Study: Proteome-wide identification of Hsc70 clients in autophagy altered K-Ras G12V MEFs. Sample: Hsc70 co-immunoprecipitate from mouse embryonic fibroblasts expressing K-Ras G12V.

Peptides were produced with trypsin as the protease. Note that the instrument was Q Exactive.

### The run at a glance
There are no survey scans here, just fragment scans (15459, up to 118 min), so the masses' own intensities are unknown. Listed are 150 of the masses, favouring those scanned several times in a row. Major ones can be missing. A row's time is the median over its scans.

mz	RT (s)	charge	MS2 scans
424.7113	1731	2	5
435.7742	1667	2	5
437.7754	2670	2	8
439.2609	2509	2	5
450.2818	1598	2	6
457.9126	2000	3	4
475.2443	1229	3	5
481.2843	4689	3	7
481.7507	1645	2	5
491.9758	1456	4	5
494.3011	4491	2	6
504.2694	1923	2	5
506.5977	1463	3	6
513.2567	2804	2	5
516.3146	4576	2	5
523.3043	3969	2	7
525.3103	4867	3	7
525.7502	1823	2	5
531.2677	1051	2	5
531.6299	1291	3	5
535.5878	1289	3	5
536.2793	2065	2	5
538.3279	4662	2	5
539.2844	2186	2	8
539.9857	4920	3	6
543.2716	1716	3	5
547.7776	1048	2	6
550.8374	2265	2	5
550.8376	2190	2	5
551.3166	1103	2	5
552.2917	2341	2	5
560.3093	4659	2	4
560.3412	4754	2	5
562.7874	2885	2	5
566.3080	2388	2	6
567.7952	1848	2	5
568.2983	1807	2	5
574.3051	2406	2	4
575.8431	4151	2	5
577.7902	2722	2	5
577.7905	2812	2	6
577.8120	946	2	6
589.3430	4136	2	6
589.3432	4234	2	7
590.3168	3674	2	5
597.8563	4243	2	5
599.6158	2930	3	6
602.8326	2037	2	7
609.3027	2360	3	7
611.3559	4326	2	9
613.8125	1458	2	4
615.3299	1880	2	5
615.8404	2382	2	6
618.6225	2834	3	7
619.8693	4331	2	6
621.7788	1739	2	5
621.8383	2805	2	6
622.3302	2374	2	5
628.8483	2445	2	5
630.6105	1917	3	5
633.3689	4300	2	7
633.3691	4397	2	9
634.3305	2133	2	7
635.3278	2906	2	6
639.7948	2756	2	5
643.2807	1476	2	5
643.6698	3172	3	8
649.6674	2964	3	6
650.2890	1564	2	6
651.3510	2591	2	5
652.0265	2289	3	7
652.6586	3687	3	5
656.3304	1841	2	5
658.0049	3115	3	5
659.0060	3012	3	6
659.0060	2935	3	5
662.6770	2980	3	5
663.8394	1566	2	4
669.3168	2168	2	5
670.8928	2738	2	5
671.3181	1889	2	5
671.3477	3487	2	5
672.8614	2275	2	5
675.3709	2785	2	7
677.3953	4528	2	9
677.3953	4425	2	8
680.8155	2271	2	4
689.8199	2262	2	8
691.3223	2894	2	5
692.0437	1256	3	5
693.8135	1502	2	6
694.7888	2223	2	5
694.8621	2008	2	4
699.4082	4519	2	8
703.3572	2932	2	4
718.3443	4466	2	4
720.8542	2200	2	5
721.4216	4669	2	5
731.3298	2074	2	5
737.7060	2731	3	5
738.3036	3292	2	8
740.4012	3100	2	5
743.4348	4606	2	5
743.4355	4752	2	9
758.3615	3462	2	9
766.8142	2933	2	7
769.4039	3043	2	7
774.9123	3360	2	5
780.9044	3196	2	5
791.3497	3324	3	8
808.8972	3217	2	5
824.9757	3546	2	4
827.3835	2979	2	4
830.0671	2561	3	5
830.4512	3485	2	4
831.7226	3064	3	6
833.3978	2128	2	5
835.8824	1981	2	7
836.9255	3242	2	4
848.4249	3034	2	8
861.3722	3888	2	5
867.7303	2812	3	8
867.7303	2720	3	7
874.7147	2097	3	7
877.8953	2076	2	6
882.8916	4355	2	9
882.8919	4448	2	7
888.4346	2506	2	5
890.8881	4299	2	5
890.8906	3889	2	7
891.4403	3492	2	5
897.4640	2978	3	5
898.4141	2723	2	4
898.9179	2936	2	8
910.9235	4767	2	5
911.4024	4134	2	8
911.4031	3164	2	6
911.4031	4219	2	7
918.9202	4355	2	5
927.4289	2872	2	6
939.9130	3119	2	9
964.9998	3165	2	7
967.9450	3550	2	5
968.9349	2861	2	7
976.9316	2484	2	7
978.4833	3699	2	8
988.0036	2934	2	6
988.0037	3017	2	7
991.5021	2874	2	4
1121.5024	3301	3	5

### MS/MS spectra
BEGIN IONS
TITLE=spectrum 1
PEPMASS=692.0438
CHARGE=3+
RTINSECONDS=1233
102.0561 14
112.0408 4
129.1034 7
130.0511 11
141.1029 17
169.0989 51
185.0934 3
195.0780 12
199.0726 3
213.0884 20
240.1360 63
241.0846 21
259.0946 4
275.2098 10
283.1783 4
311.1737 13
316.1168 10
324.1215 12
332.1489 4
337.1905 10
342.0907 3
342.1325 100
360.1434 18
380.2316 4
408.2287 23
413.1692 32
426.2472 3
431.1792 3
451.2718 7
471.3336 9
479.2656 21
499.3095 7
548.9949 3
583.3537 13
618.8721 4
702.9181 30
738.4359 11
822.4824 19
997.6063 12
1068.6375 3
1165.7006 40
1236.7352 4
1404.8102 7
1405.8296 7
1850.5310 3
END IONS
Peak identities: 102.06 is a1; 129.10 is y1-H2O; 130.05 is b1; 141.10 is int. AP-CO; 169.10 is int. AP; 240.14 is int. APA; 241.08 is b2-H2O; 259.09 is b2; 275.21 is y2; 311.17 is int. APAA; 332.15 is a3; 337.19 is int. PAAP; 342.13 is b3-H2O; 360.14 is b3; 408.23 is int. PAAPA; 413.17 is b4-H2O; 431.18 is b4; 471.33 is y4; 479.27 is int. PAAPAA; 499.31 is y9²⁺; 583.35 is y11²⁺; 618.87 is y12²⁺; 702.92 is y14²⁺; 738.44 is y15²⁺; 822.48 is y17²⁺; 997.61 is y9; 1068.64 is y10; 1165.70 is y11; 1236.74 is y12; 1404.81 is y14
Peptide call: [Acetyl]-SETAPAAPAAPAPAEKTPVKK, probability 0.99

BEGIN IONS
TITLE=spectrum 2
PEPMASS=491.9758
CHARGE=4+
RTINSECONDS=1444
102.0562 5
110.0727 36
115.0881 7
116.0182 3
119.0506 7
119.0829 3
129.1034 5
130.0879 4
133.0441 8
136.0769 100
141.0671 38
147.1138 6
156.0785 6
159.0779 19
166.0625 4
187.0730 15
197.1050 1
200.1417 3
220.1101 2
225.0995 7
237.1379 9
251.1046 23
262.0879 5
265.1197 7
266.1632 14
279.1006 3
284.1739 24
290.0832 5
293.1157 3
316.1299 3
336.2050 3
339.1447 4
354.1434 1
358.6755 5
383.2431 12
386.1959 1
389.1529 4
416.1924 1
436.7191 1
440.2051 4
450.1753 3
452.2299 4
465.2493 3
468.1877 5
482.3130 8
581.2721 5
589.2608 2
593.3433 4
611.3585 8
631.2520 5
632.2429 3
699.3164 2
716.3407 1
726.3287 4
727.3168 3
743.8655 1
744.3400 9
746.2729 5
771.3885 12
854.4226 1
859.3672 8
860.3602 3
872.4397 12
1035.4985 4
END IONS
Peak identities: 102.06 is imm E; 110.07 is imm H; 129.10 is y1-H2O; 130.09 is y1-NH3; 133.04 is imm C(cam); 136.08 is imm Y; 147.11 is y1; 159.08 is a2; 187.07 is b2; 197.11 is int. SH-CO; 225.10 is int. SH; 237.14 is int. VH; 251.10 is int. DY-CO; 262.09 is int. TC[Carbamidomethyl]; 265.12 is int. YT; 266.16 is y2-H2O; 279.10 is int. DY; 284.17 is y2; 290.08 is int. C[Carbamidomethyl]E; 293.12 is int. YE; 336.21 is int. VVH; 339.14 is int. SHN; 354.14 is int. ESH; 383.24 is y3; 386.20 is y6²⁺; 389.15 is int. C[Carbamidomethyl]EV; 436.72 is y7²⁺; 452.23 is int. SHNL; 465.25 is int. EVVH; 468.19 is int. ESHN; 482.31 is y4; 593.34 is y5-H2O; 611.36 is y5; 743.87 is y12²⁺; 771.39 is y6; 854.42 is y7-H2O; 872.44 is y7; 1035.50 is y8
Peptide call: ADYESHNLYTC[Carbamidomethyl]EVVHK, probability 0.99

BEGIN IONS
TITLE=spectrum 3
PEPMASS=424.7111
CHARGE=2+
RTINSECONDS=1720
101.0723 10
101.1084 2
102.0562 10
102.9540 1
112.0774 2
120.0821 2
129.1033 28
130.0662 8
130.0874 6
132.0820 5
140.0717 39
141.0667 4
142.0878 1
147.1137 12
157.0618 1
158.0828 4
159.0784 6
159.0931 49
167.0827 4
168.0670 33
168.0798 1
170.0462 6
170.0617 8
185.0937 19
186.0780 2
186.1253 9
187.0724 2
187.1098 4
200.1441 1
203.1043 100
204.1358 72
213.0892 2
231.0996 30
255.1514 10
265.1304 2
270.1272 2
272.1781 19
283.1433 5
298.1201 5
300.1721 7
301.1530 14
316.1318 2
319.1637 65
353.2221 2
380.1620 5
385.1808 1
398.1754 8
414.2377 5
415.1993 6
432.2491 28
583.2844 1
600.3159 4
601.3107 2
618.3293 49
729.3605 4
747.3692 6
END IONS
Peak identities: 101.11 is imm K; 102.06 is imm E; 129.10 is y1-H2O; 130.09 is y1-NH3; 147.11 is y1; 159.09 is imm W; 186.13 is y2-H2O; 187.11 is y2-NH3; 203.10 is a2; 204.14 is y2; 213.09 is b2-H2O; 231.10 is b2; 272.18 is int. WL-CO; 298.12 is int. EW-H2O; 300.17 is int. WL; 301.15 is y3-H2O; 316.13 is int. EW; 319.16 is y3; 414.24 is y4-H2O; 415.20 is int. WLD; 432.25 is y4; 600.32 is y5-H2O; 618.33 is y5; 729.36 is y6-H2O; 747.37 is y6
Peptide call: TEWLDGK, probability 0.99

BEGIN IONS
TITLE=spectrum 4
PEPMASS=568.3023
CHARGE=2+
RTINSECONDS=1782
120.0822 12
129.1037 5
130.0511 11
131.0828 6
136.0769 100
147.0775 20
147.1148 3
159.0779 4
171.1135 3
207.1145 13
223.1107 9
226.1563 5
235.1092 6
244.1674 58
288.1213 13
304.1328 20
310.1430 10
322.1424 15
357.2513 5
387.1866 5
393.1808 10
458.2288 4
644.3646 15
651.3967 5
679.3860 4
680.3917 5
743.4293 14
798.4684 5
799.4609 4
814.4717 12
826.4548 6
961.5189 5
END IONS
Peak identities: 129.10 is y1-H2O; 131.08 is a2; 136.08 is imm Y; 147.11 is y1; 159.08 is b2; 171.11 is int. AV; 207.11 is int. YA-CO; 226.16 is y2-H2O; 235.11 is int. YA; 244.17 is y2; 288.12 is int. SEA; 304.13 is b3-H2O; 322.14 is b3; 357.25 is y3; 393.18 is b4; 644.36 is y6; 743.43 is y7; 814.47 is y8
Peptide call: ASYAVSEAIPK, probability 0.99

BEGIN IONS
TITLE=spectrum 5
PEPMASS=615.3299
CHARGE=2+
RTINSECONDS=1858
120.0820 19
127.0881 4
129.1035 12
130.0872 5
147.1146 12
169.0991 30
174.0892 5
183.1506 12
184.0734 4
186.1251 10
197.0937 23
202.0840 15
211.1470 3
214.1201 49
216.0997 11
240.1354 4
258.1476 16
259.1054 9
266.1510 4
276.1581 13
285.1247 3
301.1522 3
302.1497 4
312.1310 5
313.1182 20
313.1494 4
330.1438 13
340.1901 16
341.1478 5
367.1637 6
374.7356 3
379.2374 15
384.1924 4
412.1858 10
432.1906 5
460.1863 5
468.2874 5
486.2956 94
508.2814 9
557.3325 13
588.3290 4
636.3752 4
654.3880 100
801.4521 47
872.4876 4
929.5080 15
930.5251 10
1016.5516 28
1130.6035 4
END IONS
Peak identities: 120.08 is imm F; 129.10 is y1-H2O; 130.09 is y1-NH3; 147.11 is y1; 169.10 is int. PA; 174.09 is int. NS-CO; 183.15 is int. PI-CO; 184.07 is int. NS-H2O; 186.13 is a2; 197.09 is b2-NH3; 202.08 is int. NS; 211.15 is int. PI; 214.12 is b2; 216.10 is int. SGA; 258.15 is y2-H2O; 259.11 is int. NSG; 266.15 is int. PAP; 276.16 is y2; 301.15 is b3; 330.14 is int. NSGA; 340.19 is int. PIE; 341.15 is b4-NH3; 379.24 is int. PAPI; 412.19 is b5-NH3; 468.29 is y4-H2O; 486.30 is y4; 508.28 is int. PAPIE; 557.33 is y5; 636.38 is y6-H2O; 654.39 is y6; 801.45 is y7; 872.49 is y8; 929.51 is y9; 1016.55 is y10; 1130.60 is y11
Peptide call: VNSGAFPAPIEK, probability 0.99

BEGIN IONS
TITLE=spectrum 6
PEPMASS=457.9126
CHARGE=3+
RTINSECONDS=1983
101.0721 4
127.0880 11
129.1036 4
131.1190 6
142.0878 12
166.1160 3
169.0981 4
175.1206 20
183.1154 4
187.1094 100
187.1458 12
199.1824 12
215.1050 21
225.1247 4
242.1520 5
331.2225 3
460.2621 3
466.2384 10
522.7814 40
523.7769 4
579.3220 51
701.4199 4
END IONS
Peak identities: 101.07 is imm Q; 166.12 is y2²⁺; 175.12 is y1; 187.11 is a2; 215.11 is b2; 242.15 is int. LQ; 331.22 is y2; 460.26 is y3; 466.24 is y7²⁺; 522.78 is y8²⁺; 579.32 is y9²⁺
Peptide call: DVLLQVEDERR, probability 0.99

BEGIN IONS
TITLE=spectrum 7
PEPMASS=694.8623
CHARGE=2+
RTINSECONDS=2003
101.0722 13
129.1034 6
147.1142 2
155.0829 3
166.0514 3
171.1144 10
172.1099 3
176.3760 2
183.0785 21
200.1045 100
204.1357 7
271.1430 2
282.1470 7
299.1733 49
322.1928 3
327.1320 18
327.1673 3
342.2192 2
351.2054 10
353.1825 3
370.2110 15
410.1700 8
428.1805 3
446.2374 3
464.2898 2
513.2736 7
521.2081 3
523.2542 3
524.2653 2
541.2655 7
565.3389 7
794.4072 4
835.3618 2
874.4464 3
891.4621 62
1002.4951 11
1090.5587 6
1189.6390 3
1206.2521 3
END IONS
Peak identities: 101.07 is imm Q; 129.10 is y1-H2O; 147.11 is y1; 155.08 is int. PG; 171.11 is int. VA; 172.11 is a2; 183.08 is b2-NH3; 200.10 is b2; 204.14 is y2; 282.15 is b3-NH3; 299.17 is b3; 327.13 is int. PGGD; 351.21 is y3; 353.18 is b4-NH3; 370.21 is b4; 428.18 is int. PGGDT; 446.24 is y9²⁺; 464.29 is y4; 541.27 is int. PGGDTI; 565.34 is y5; 794.41 is y8; 891.46 is y9; 1002.50 is y10-NH3; 1090.56 is y11; 1189.64 is y12
Peptide call: AQVAQPGGDTIFGK, probability 0.99

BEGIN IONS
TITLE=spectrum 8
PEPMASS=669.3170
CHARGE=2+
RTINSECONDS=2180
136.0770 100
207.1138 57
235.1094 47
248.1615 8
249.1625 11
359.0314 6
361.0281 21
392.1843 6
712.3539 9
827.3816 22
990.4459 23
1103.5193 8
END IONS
Peak identities: 136.08 is imm Y; 207.11 is a2; 235.11 is b2; 248.16 is y2; 392.18 is int. LYD; 712.35 is y6; 827.38 is y7; 990.45 is y8
Peptide call: YALYDATYETK, probability 0.99

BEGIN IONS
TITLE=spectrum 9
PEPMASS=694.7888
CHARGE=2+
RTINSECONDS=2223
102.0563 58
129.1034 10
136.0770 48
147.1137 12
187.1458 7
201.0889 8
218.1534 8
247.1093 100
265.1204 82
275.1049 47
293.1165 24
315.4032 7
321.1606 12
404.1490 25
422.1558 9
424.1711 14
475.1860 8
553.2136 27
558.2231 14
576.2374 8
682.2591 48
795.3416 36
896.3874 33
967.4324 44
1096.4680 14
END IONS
Peak identities: 102.06 is a1; 129.10 is y1-H2O; 136.08 is imm Y; 147.11 is y1; 201.09 is int. EA; 218.15 is y2; 265.12 is a2; 275.10 is b2-H2O; 293.12 is b2; 321.16 is y3; 404.15 is b3-H2O; 422.16 is b3; 424.17 is y4; 475.19 is b4-H2O; 553.21 is y5; 576.24 is b5-H2O; 682.26 is y6; 795.34 is y7; 896.39 is y8; 967.43 is y9; 1096.47 is y10
Peptide call: EYEATLEECCAK, probability 0.99

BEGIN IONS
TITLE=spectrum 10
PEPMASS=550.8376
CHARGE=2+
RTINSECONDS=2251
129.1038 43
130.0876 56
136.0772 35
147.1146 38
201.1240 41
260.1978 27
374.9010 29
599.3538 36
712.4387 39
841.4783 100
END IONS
Peak identities: 129.10 is y1-H2O; 130.09 is y1-NH3; 147.11 is y1; 260.20 is y2; 599.35 is b5; 712.44 is b6; 841.48 is b7
Peptide call: SRLELLELK, probability 0.99

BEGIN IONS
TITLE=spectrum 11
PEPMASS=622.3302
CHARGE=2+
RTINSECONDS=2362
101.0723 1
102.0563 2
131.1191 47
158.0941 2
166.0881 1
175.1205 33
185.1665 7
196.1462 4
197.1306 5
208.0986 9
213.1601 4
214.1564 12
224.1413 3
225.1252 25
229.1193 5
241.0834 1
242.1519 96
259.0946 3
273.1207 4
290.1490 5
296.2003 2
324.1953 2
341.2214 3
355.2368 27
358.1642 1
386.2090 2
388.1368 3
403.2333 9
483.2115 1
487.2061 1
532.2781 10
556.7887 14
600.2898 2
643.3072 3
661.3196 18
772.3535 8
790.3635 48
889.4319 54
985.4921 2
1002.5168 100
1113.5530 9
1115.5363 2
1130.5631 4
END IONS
Peak identities: 101.07 is imm Q; 102.06 is imm E; 158.09 is y1-NH3; 175.12 is y1; 185.17 is int. LV-CO; 213.16 is int. LV; 214.16 is a2; 224.14 is b2-H2O; 225.13 is b2-NH3; 229.12 is int. VE; 241.08 is int. EE-H2O; 242.15 is b2; 259.09 is int. EE; 273.12 is y2-NH3; 290.15 is y2; 341.22 is int. QLV; 355.24 is b3; 358.16 is int. VEE; 386.21 is y3-NH3; 388.14 is int. EEE; 403.23 is y3; 487.21 is int. VEEE; 532.28 is y4; 556.79 is y9-H2O²⁺; 643.31 is y5-H2O; 661.32 is y5; 772.35 is y6-H2O; 790.36 is y6; 889.43 is y7; 985.49 is y8-NH3; 1002.52 is y8; 1113.55 is y9-NH3
Peptide call: IQLVEEELDR, probability 0.99

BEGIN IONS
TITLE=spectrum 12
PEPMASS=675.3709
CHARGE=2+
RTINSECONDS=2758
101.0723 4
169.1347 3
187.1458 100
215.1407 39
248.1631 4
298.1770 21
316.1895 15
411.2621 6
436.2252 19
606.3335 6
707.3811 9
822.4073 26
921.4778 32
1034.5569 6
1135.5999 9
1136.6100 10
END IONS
Peak identities: 187.15 is a2; 215.14 is b2; 248.16 is y2; 298.18 is b3-H2O; 316.19 is b3; 411.26 is b4-H2O; 436.23 is y4; 606.33 is y6; 707.38 is y7; 822.41 is y8; 921.48 is y9; 1034.56 is y10
Peptide call: TLTIVDTGIGMTK, probability 0.50; alternatively TLTLVDTGIGMTK, probability 0.50

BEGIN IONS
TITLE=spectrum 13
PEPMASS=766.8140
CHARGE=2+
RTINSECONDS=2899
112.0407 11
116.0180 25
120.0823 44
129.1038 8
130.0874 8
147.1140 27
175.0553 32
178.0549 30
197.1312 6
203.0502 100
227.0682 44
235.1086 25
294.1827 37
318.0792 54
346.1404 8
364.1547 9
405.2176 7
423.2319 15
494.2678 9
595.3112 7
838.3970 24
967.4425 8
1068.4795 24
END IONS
Peak identities: 120.08 is imm F; 129.10 is y1-H2O; 130.09 is y1-NH3; 147.11 is y1; 175.06 is a1; 203.05 is b1; 294.18 is y2; 318.08 is b2; 346.14 is int. DFT-H2O; 364.15 is int. DFT; 405.22 is y3-H2O; 423.23 is y3; 494.27 is y4; 595.31 is y5; 838.40 is y7; 967.44 is y8; 1068.48 is y9
Peptide call: [Acetyl]-C[Carbamidomethyl]DFTEDQTAEFK, probability 0.99

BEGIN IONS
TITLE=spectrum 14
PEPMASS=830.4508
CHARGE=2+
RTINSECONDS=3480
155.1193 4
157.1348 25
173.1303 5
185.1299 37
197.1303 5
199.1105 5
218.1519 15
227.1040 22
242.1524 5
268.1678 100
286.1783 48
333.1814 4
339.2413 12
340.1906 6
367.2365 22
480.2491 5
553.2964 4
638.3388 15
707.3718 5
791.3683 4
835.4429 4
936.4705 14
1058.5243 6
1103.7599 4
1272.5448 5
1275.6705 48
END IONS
Peak identities: 157.13 is a2; 185.13 is b2; 197.13 is int. VP; 199.11 is int. PE-CO; 218.15 is y2; 227.10 is int. PE; 268.17 is b3-H2O; 286.18 is b3; 333.18 is y3; 340.19 is int. PEL; 367.24 is b4-H2O; 480.25 is y4; 638.34 is y11²⁺; 707.37 is y6; 835.44 is y7; 1275.67 is y11
Peptide call: ALTVPELTQQVFDAK, probability 0.99

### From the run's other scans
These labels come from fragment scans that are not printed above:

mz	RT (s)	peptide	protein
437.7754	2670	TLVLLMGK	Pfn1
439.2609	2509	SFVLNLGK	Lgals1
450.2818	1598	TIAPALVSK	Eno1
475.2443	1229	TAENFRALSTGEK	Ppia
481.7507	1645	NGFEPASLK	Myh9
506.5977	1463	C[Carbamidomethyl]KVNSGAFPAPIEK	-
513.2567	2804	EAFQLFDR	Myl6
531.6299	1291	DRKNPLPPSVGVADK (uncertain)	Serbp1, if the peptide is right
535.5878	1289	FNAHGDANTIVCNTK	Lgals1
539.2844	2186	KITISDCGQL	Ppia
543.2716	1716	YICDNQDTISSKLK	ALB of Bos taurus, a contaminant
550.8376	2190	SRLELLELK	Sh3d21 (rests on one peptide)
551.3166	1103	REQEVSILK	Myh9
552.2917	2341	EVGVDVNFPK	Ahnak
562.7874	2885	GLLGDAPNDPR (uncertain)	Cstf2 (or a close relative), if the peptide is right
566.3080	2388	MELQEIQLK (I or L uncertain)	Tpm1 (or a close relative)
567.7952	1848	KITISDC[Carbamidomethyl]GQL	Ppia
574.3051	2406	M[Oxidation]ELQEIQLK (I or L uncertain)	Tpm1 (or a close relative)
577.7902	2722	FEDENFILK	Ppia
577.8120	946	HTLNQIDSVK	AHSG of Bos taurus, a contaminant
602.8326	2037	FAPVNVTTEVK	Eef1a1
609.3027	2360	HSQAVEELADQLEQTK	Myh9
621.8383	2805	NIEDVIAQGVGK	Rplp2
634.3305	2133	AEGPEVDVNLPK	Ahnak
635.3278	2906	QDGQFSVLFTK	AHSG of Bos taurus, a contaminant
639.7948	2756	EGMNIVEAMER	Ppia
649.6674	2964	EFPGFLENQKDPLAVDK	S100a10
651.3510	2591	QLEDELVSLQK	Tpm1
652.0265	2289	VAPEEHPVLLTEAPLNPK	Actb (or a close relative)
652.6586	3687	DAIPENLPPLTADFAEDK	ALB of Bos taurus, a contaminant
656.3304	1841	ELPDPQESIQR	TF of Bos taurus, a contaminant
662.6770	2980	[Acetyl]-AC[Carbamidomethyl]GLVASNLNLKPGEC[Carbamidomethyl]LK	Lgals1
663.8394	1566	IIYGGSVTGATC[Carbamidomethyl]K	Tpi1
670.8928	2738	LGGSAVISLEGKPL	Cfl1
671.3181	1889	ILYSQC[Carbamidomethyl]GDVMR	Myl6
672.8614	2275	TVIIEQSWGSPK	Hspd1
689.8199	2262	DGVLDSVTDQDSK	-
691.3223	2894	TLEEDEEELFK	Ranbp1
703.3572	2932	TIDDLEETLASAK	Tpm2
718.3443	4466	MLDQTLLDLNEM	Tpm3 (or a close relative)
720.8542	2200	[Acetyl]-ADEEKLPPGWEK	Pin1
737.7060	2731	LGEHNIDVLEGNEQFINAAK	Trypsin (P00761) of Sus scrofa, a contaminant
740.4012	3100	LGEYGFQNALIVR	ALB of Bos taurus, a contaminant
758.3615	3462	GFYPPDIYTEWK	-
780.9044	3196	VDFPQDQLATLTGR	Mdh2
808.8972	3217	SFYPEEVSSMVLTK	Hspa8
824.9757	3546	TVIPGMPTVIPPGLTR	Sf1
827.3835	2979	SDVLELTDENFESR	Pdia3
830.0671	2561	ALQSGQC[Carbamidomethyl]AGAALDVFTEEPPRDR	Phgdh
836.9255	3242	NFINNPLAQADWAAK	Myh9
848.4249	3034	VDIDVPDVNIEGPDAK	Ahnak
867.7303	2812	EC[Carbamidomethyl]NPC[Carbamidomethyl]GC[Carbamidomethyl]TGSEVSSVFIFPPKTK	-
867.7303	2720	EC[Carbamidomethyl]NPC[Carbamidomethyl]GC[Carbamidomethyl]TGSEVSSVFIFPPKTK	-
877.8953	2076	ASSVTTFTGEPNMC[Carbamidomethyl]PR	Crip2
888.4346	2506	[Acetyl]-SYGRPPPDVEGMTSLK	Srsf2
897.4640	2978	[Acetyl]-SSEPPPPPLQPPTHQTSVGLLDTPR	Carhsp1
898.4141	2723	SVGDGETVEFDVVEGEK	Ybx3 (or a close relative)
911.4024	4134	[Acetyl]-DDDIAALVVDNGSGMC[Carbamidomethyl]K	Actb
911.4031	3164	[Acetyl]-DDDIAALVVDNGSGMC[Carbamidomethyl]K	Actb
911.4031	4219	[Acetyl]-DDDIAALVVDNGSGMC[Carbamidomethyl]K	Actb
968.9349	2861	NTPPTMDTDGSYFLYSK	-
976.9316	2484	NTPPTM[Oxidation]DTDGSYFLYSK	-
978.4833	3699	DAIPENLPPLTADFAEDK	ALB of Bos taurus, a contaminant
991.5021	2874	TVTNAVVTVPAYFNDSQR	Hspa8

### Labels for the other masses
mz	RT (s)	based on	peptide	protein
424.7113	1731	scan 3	TEWLDGK	Ppia
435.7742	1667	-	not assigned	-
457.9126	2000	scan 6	DVLLQVEDERR	Myh9
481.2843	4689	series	probably an ethoxylated polymer, in a series 44.026 Da apart in neutral mass	-
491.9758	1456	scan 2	ADYESHNLYTC[Carbamidomethyl]EVVHK	-
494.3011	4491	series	probably an ethoxylated polymer, in a series 44.026 Da apart in neutral mass	-
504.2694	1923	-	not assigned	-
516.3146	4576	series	probably an ethoxylated polymer, in a series 44.026 Da apart in neutral mass	-
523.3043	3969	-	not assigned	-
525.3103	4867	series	probably an ethoxylated polymer, in a series 44.026 Da apart in neutral mass	-
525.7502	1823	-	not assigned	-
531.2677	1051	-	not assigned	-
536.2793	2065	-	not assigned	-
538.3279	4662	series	probably an ethoxylated polymer, in a series 44.026 Da apart in neutral mass	-
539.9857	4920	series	probably an ethoxylated polymer, in a series 44.026 Da apart in neutral mass	-
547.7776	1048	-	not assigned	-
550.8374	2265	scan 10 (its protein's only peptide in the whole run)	SRLELLELK	Sh3d21 (rests on one peptide)
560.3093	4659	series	probably an ethoxylated polymer, in a series 44.026 Da apart in neutral mass	-
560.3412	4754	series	probably an ethoxylated polymer, in a series 44.026 Da apart in neutral mass	-
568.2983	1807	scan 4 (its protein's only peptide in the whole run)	ASYAVSEAIPK	Xpnpep1 (rests on one peptide)
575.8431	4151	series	probably an ethoxylated polymer, in a series 44.026 Da apart in neutral mass	-
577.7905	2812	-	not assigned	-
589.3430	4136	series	probably an ethoxylated polymer, in a series 44.026 Da apart in neutral mass	-
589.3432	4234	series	probably an ethoxylated polymer, in a series 44.026 Da apart in neutral mass	-
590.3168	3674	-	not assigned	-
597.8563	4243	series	probably an ethoxylated polymer, in a series 44.026 Da apart in neutral mass	-
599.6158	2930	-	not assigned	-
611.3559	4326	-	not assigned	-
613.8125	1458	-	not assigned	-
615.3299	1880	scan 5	VNSGAFPAPIEK	-
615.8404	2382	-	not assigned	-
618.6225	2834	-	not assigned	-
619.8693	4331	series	probably an ethoxylated polymer, in a series 44.026 Da apart in neutral mass	-
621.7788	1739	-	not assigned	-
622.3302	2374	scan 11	IQLVEEELDR	Tpm1 (or a close relative)
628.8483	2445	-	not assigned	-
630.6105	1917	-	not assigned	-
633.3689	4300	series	probably an ethoxylated polymer, in a series 44.026 Da apart in neutral mass	-
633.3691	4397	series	probably an ethoxylated polymer, in a series 44.026 Da apart in neutral mass	-
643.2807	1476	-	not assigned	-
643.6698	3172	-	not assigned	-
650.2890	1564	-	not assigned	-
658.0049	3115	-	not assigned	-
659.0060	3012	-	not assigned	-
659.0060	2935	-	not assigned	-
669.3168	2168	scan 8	YALYDATYETK	Cfl1 (or a close relative)
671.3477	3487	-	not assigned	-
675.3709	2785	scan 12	TLTIVDTGIGMTK (I or L uncertain)	Hsp90ab1 (or a close relative)
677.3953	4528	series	probably an ethoxylated polymer, in a series 44.026 Da apart in neutral mass	-
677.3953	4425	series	probably an ethoxylated polymer, in a series 44.026 Da apart in neutral mass	-
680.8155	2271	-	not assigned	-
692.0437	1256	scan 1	[Acetyl]-SETAPAAPAAPAPAEKTPVKK	H1-4
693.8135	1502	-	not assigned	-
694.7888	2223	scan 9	EYEATLEECCAK	ALB of Bos taurus, a contaminant
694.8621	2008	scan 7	AQVAQPGGDTIFGK	Hint1
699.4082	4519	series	probably an ethoxylated polymer, in a series 44.026 Da apart in neutral mass	-
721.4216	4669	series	probably an ethoxylated polymer, in a series 44.026 Da apart in neutral mass	-
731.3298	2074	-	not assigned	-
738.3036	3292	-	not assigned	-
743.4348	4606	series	probably an ethoxylated polymer, in a series 44.026 Da apart in neutral mass	-
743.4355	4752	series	probably an ethoxylated polymer, in a series 44.026 Da apart in neutral mass	-
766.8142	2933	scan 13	[Acetyl]-C[Carbamidomethyl]DFTEDQTAEFK	Myl6
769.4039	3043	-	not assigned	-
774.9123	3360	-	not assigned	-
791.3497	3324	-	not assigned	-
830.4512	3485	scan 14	ALTVPELTQQVFDAK	Tubb5
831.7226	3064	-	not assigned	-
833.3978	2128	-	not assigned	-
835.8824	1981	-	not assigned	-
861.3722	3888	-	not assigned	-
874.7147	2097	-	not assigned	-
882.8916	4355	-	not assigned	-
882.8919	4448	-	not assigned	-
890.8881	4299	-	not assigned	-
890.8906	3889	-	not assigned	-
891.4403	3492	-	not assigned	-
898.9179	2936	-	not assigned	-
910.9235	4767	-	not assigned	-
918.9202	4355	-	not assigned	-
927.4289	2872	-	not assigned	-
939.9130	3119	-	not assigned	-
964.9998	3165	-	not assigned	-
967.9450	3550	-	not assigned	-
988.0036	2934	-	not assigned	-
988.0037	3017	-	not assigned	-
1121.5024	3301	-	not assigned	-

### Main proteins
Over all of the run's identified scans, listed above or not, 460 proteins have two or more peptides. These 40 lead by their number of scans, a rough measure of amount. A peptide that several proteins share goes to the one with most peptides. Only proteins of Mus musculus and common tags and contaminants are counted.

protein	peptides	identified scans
AHNAK nucleoprotein (Ahnak, E9Q616)	151	265
Myosin-9 (Myh9, Q8VDD5)	93	210
Albumin (ALB, P02769, Bos taurus), a common contaminant	40	102
Heat shock cognate 71 kDa protein (Hspa8, P63017)	29	94
Actin, cytoplasmic 1 (Actb, P60710)	19	88
Plectin (Plec, Q9QXS1)	66	82
Filamin-B (Flnb, Q80X90)	43	61
Serotransferrin (TF, Q29443, Bos taurus), a common contaminant	30	58
Peptidyl-prolyl cis-trans isomerase A (Ppia, P17742)	13	48
Tropomyosin alpha-1 chain (Tpm1, P58771)	17	43
Alpha-enolase (Eno1, P17182)	19	41
Protein disulfide-isomerase A3 (Pdia3, P27773)	23	40
Moesin (Msn, P26041)	17	39
Vimentin (Vim, P20152)	25	35
Cofilin-1 (Cfl1, P18760)	14	35
Myosin light polypeptide 6 (Myl6, Q60605)	10	35
Endoplasmic reticulum chaperone BiP (Hspa5, P20029)	18	32
Heat shock protein HSP 90-beta (Hsp90ab1, P11499)	15	32
Myosin-10 (Myh10, Q61879)	21	31
Stress-70 protein, mitochondrial (Hspa9, P38647)	19	31
Elongation factor 1-alpha 1 (Eef1a1, P10126)	13	30
60 kDa heat shock protein, mitochondrial (Hspd1, P63038)	16	29
Galectin-1 (Lgals1, P16045)	6	27
Glyceraldehyde-3-phosphate dehydrogenase (Gapdh, P16858)	13	26
Large ribosomal subunit protein P2 (Rplp2, P99027)	10	26
Filamin-A (Flna, Q8BTM8)	21	25
Histone H1.4 (H1-4, P43274)	15	24
Alpha-2-HS-glycoprotein (AHSG, P12763, Bos taurus), a common contaminant	10	24
Prelamin-A/C (Lmna, P48678)	18	23
Stress-induced-phosphoprotein 1 (Stip1, Q60864)	17	23
Phosphoglycerate kinase 1 (Pgk1, P09411)	15	23
D-3-phosphoglycerate dehydrogenase (Phgdh, Q61753)	14	23
Fructose-bisphosphate aldolase A (Aldoa, P05064)	12	23
Triosephosphate isomerase (Tpi1, P17751)	11	22
THO complex subunit 4 (Alyref, O08583)	5	22
Polyadenylate-binding protein 1 (Pabpc1, P29341)	14	21
Malate dehydrogenase, mitochondrial (Mdh2, P08249)	10	21
10 kDa heat shock protein, mitochondrial (Hspe1, Q64433)	12	20
Nucleolin (Ncl, P09405)	12	20
Rho GDP-dissociation inhibitor 1 (Arhgdia, Q99PT1)	6	20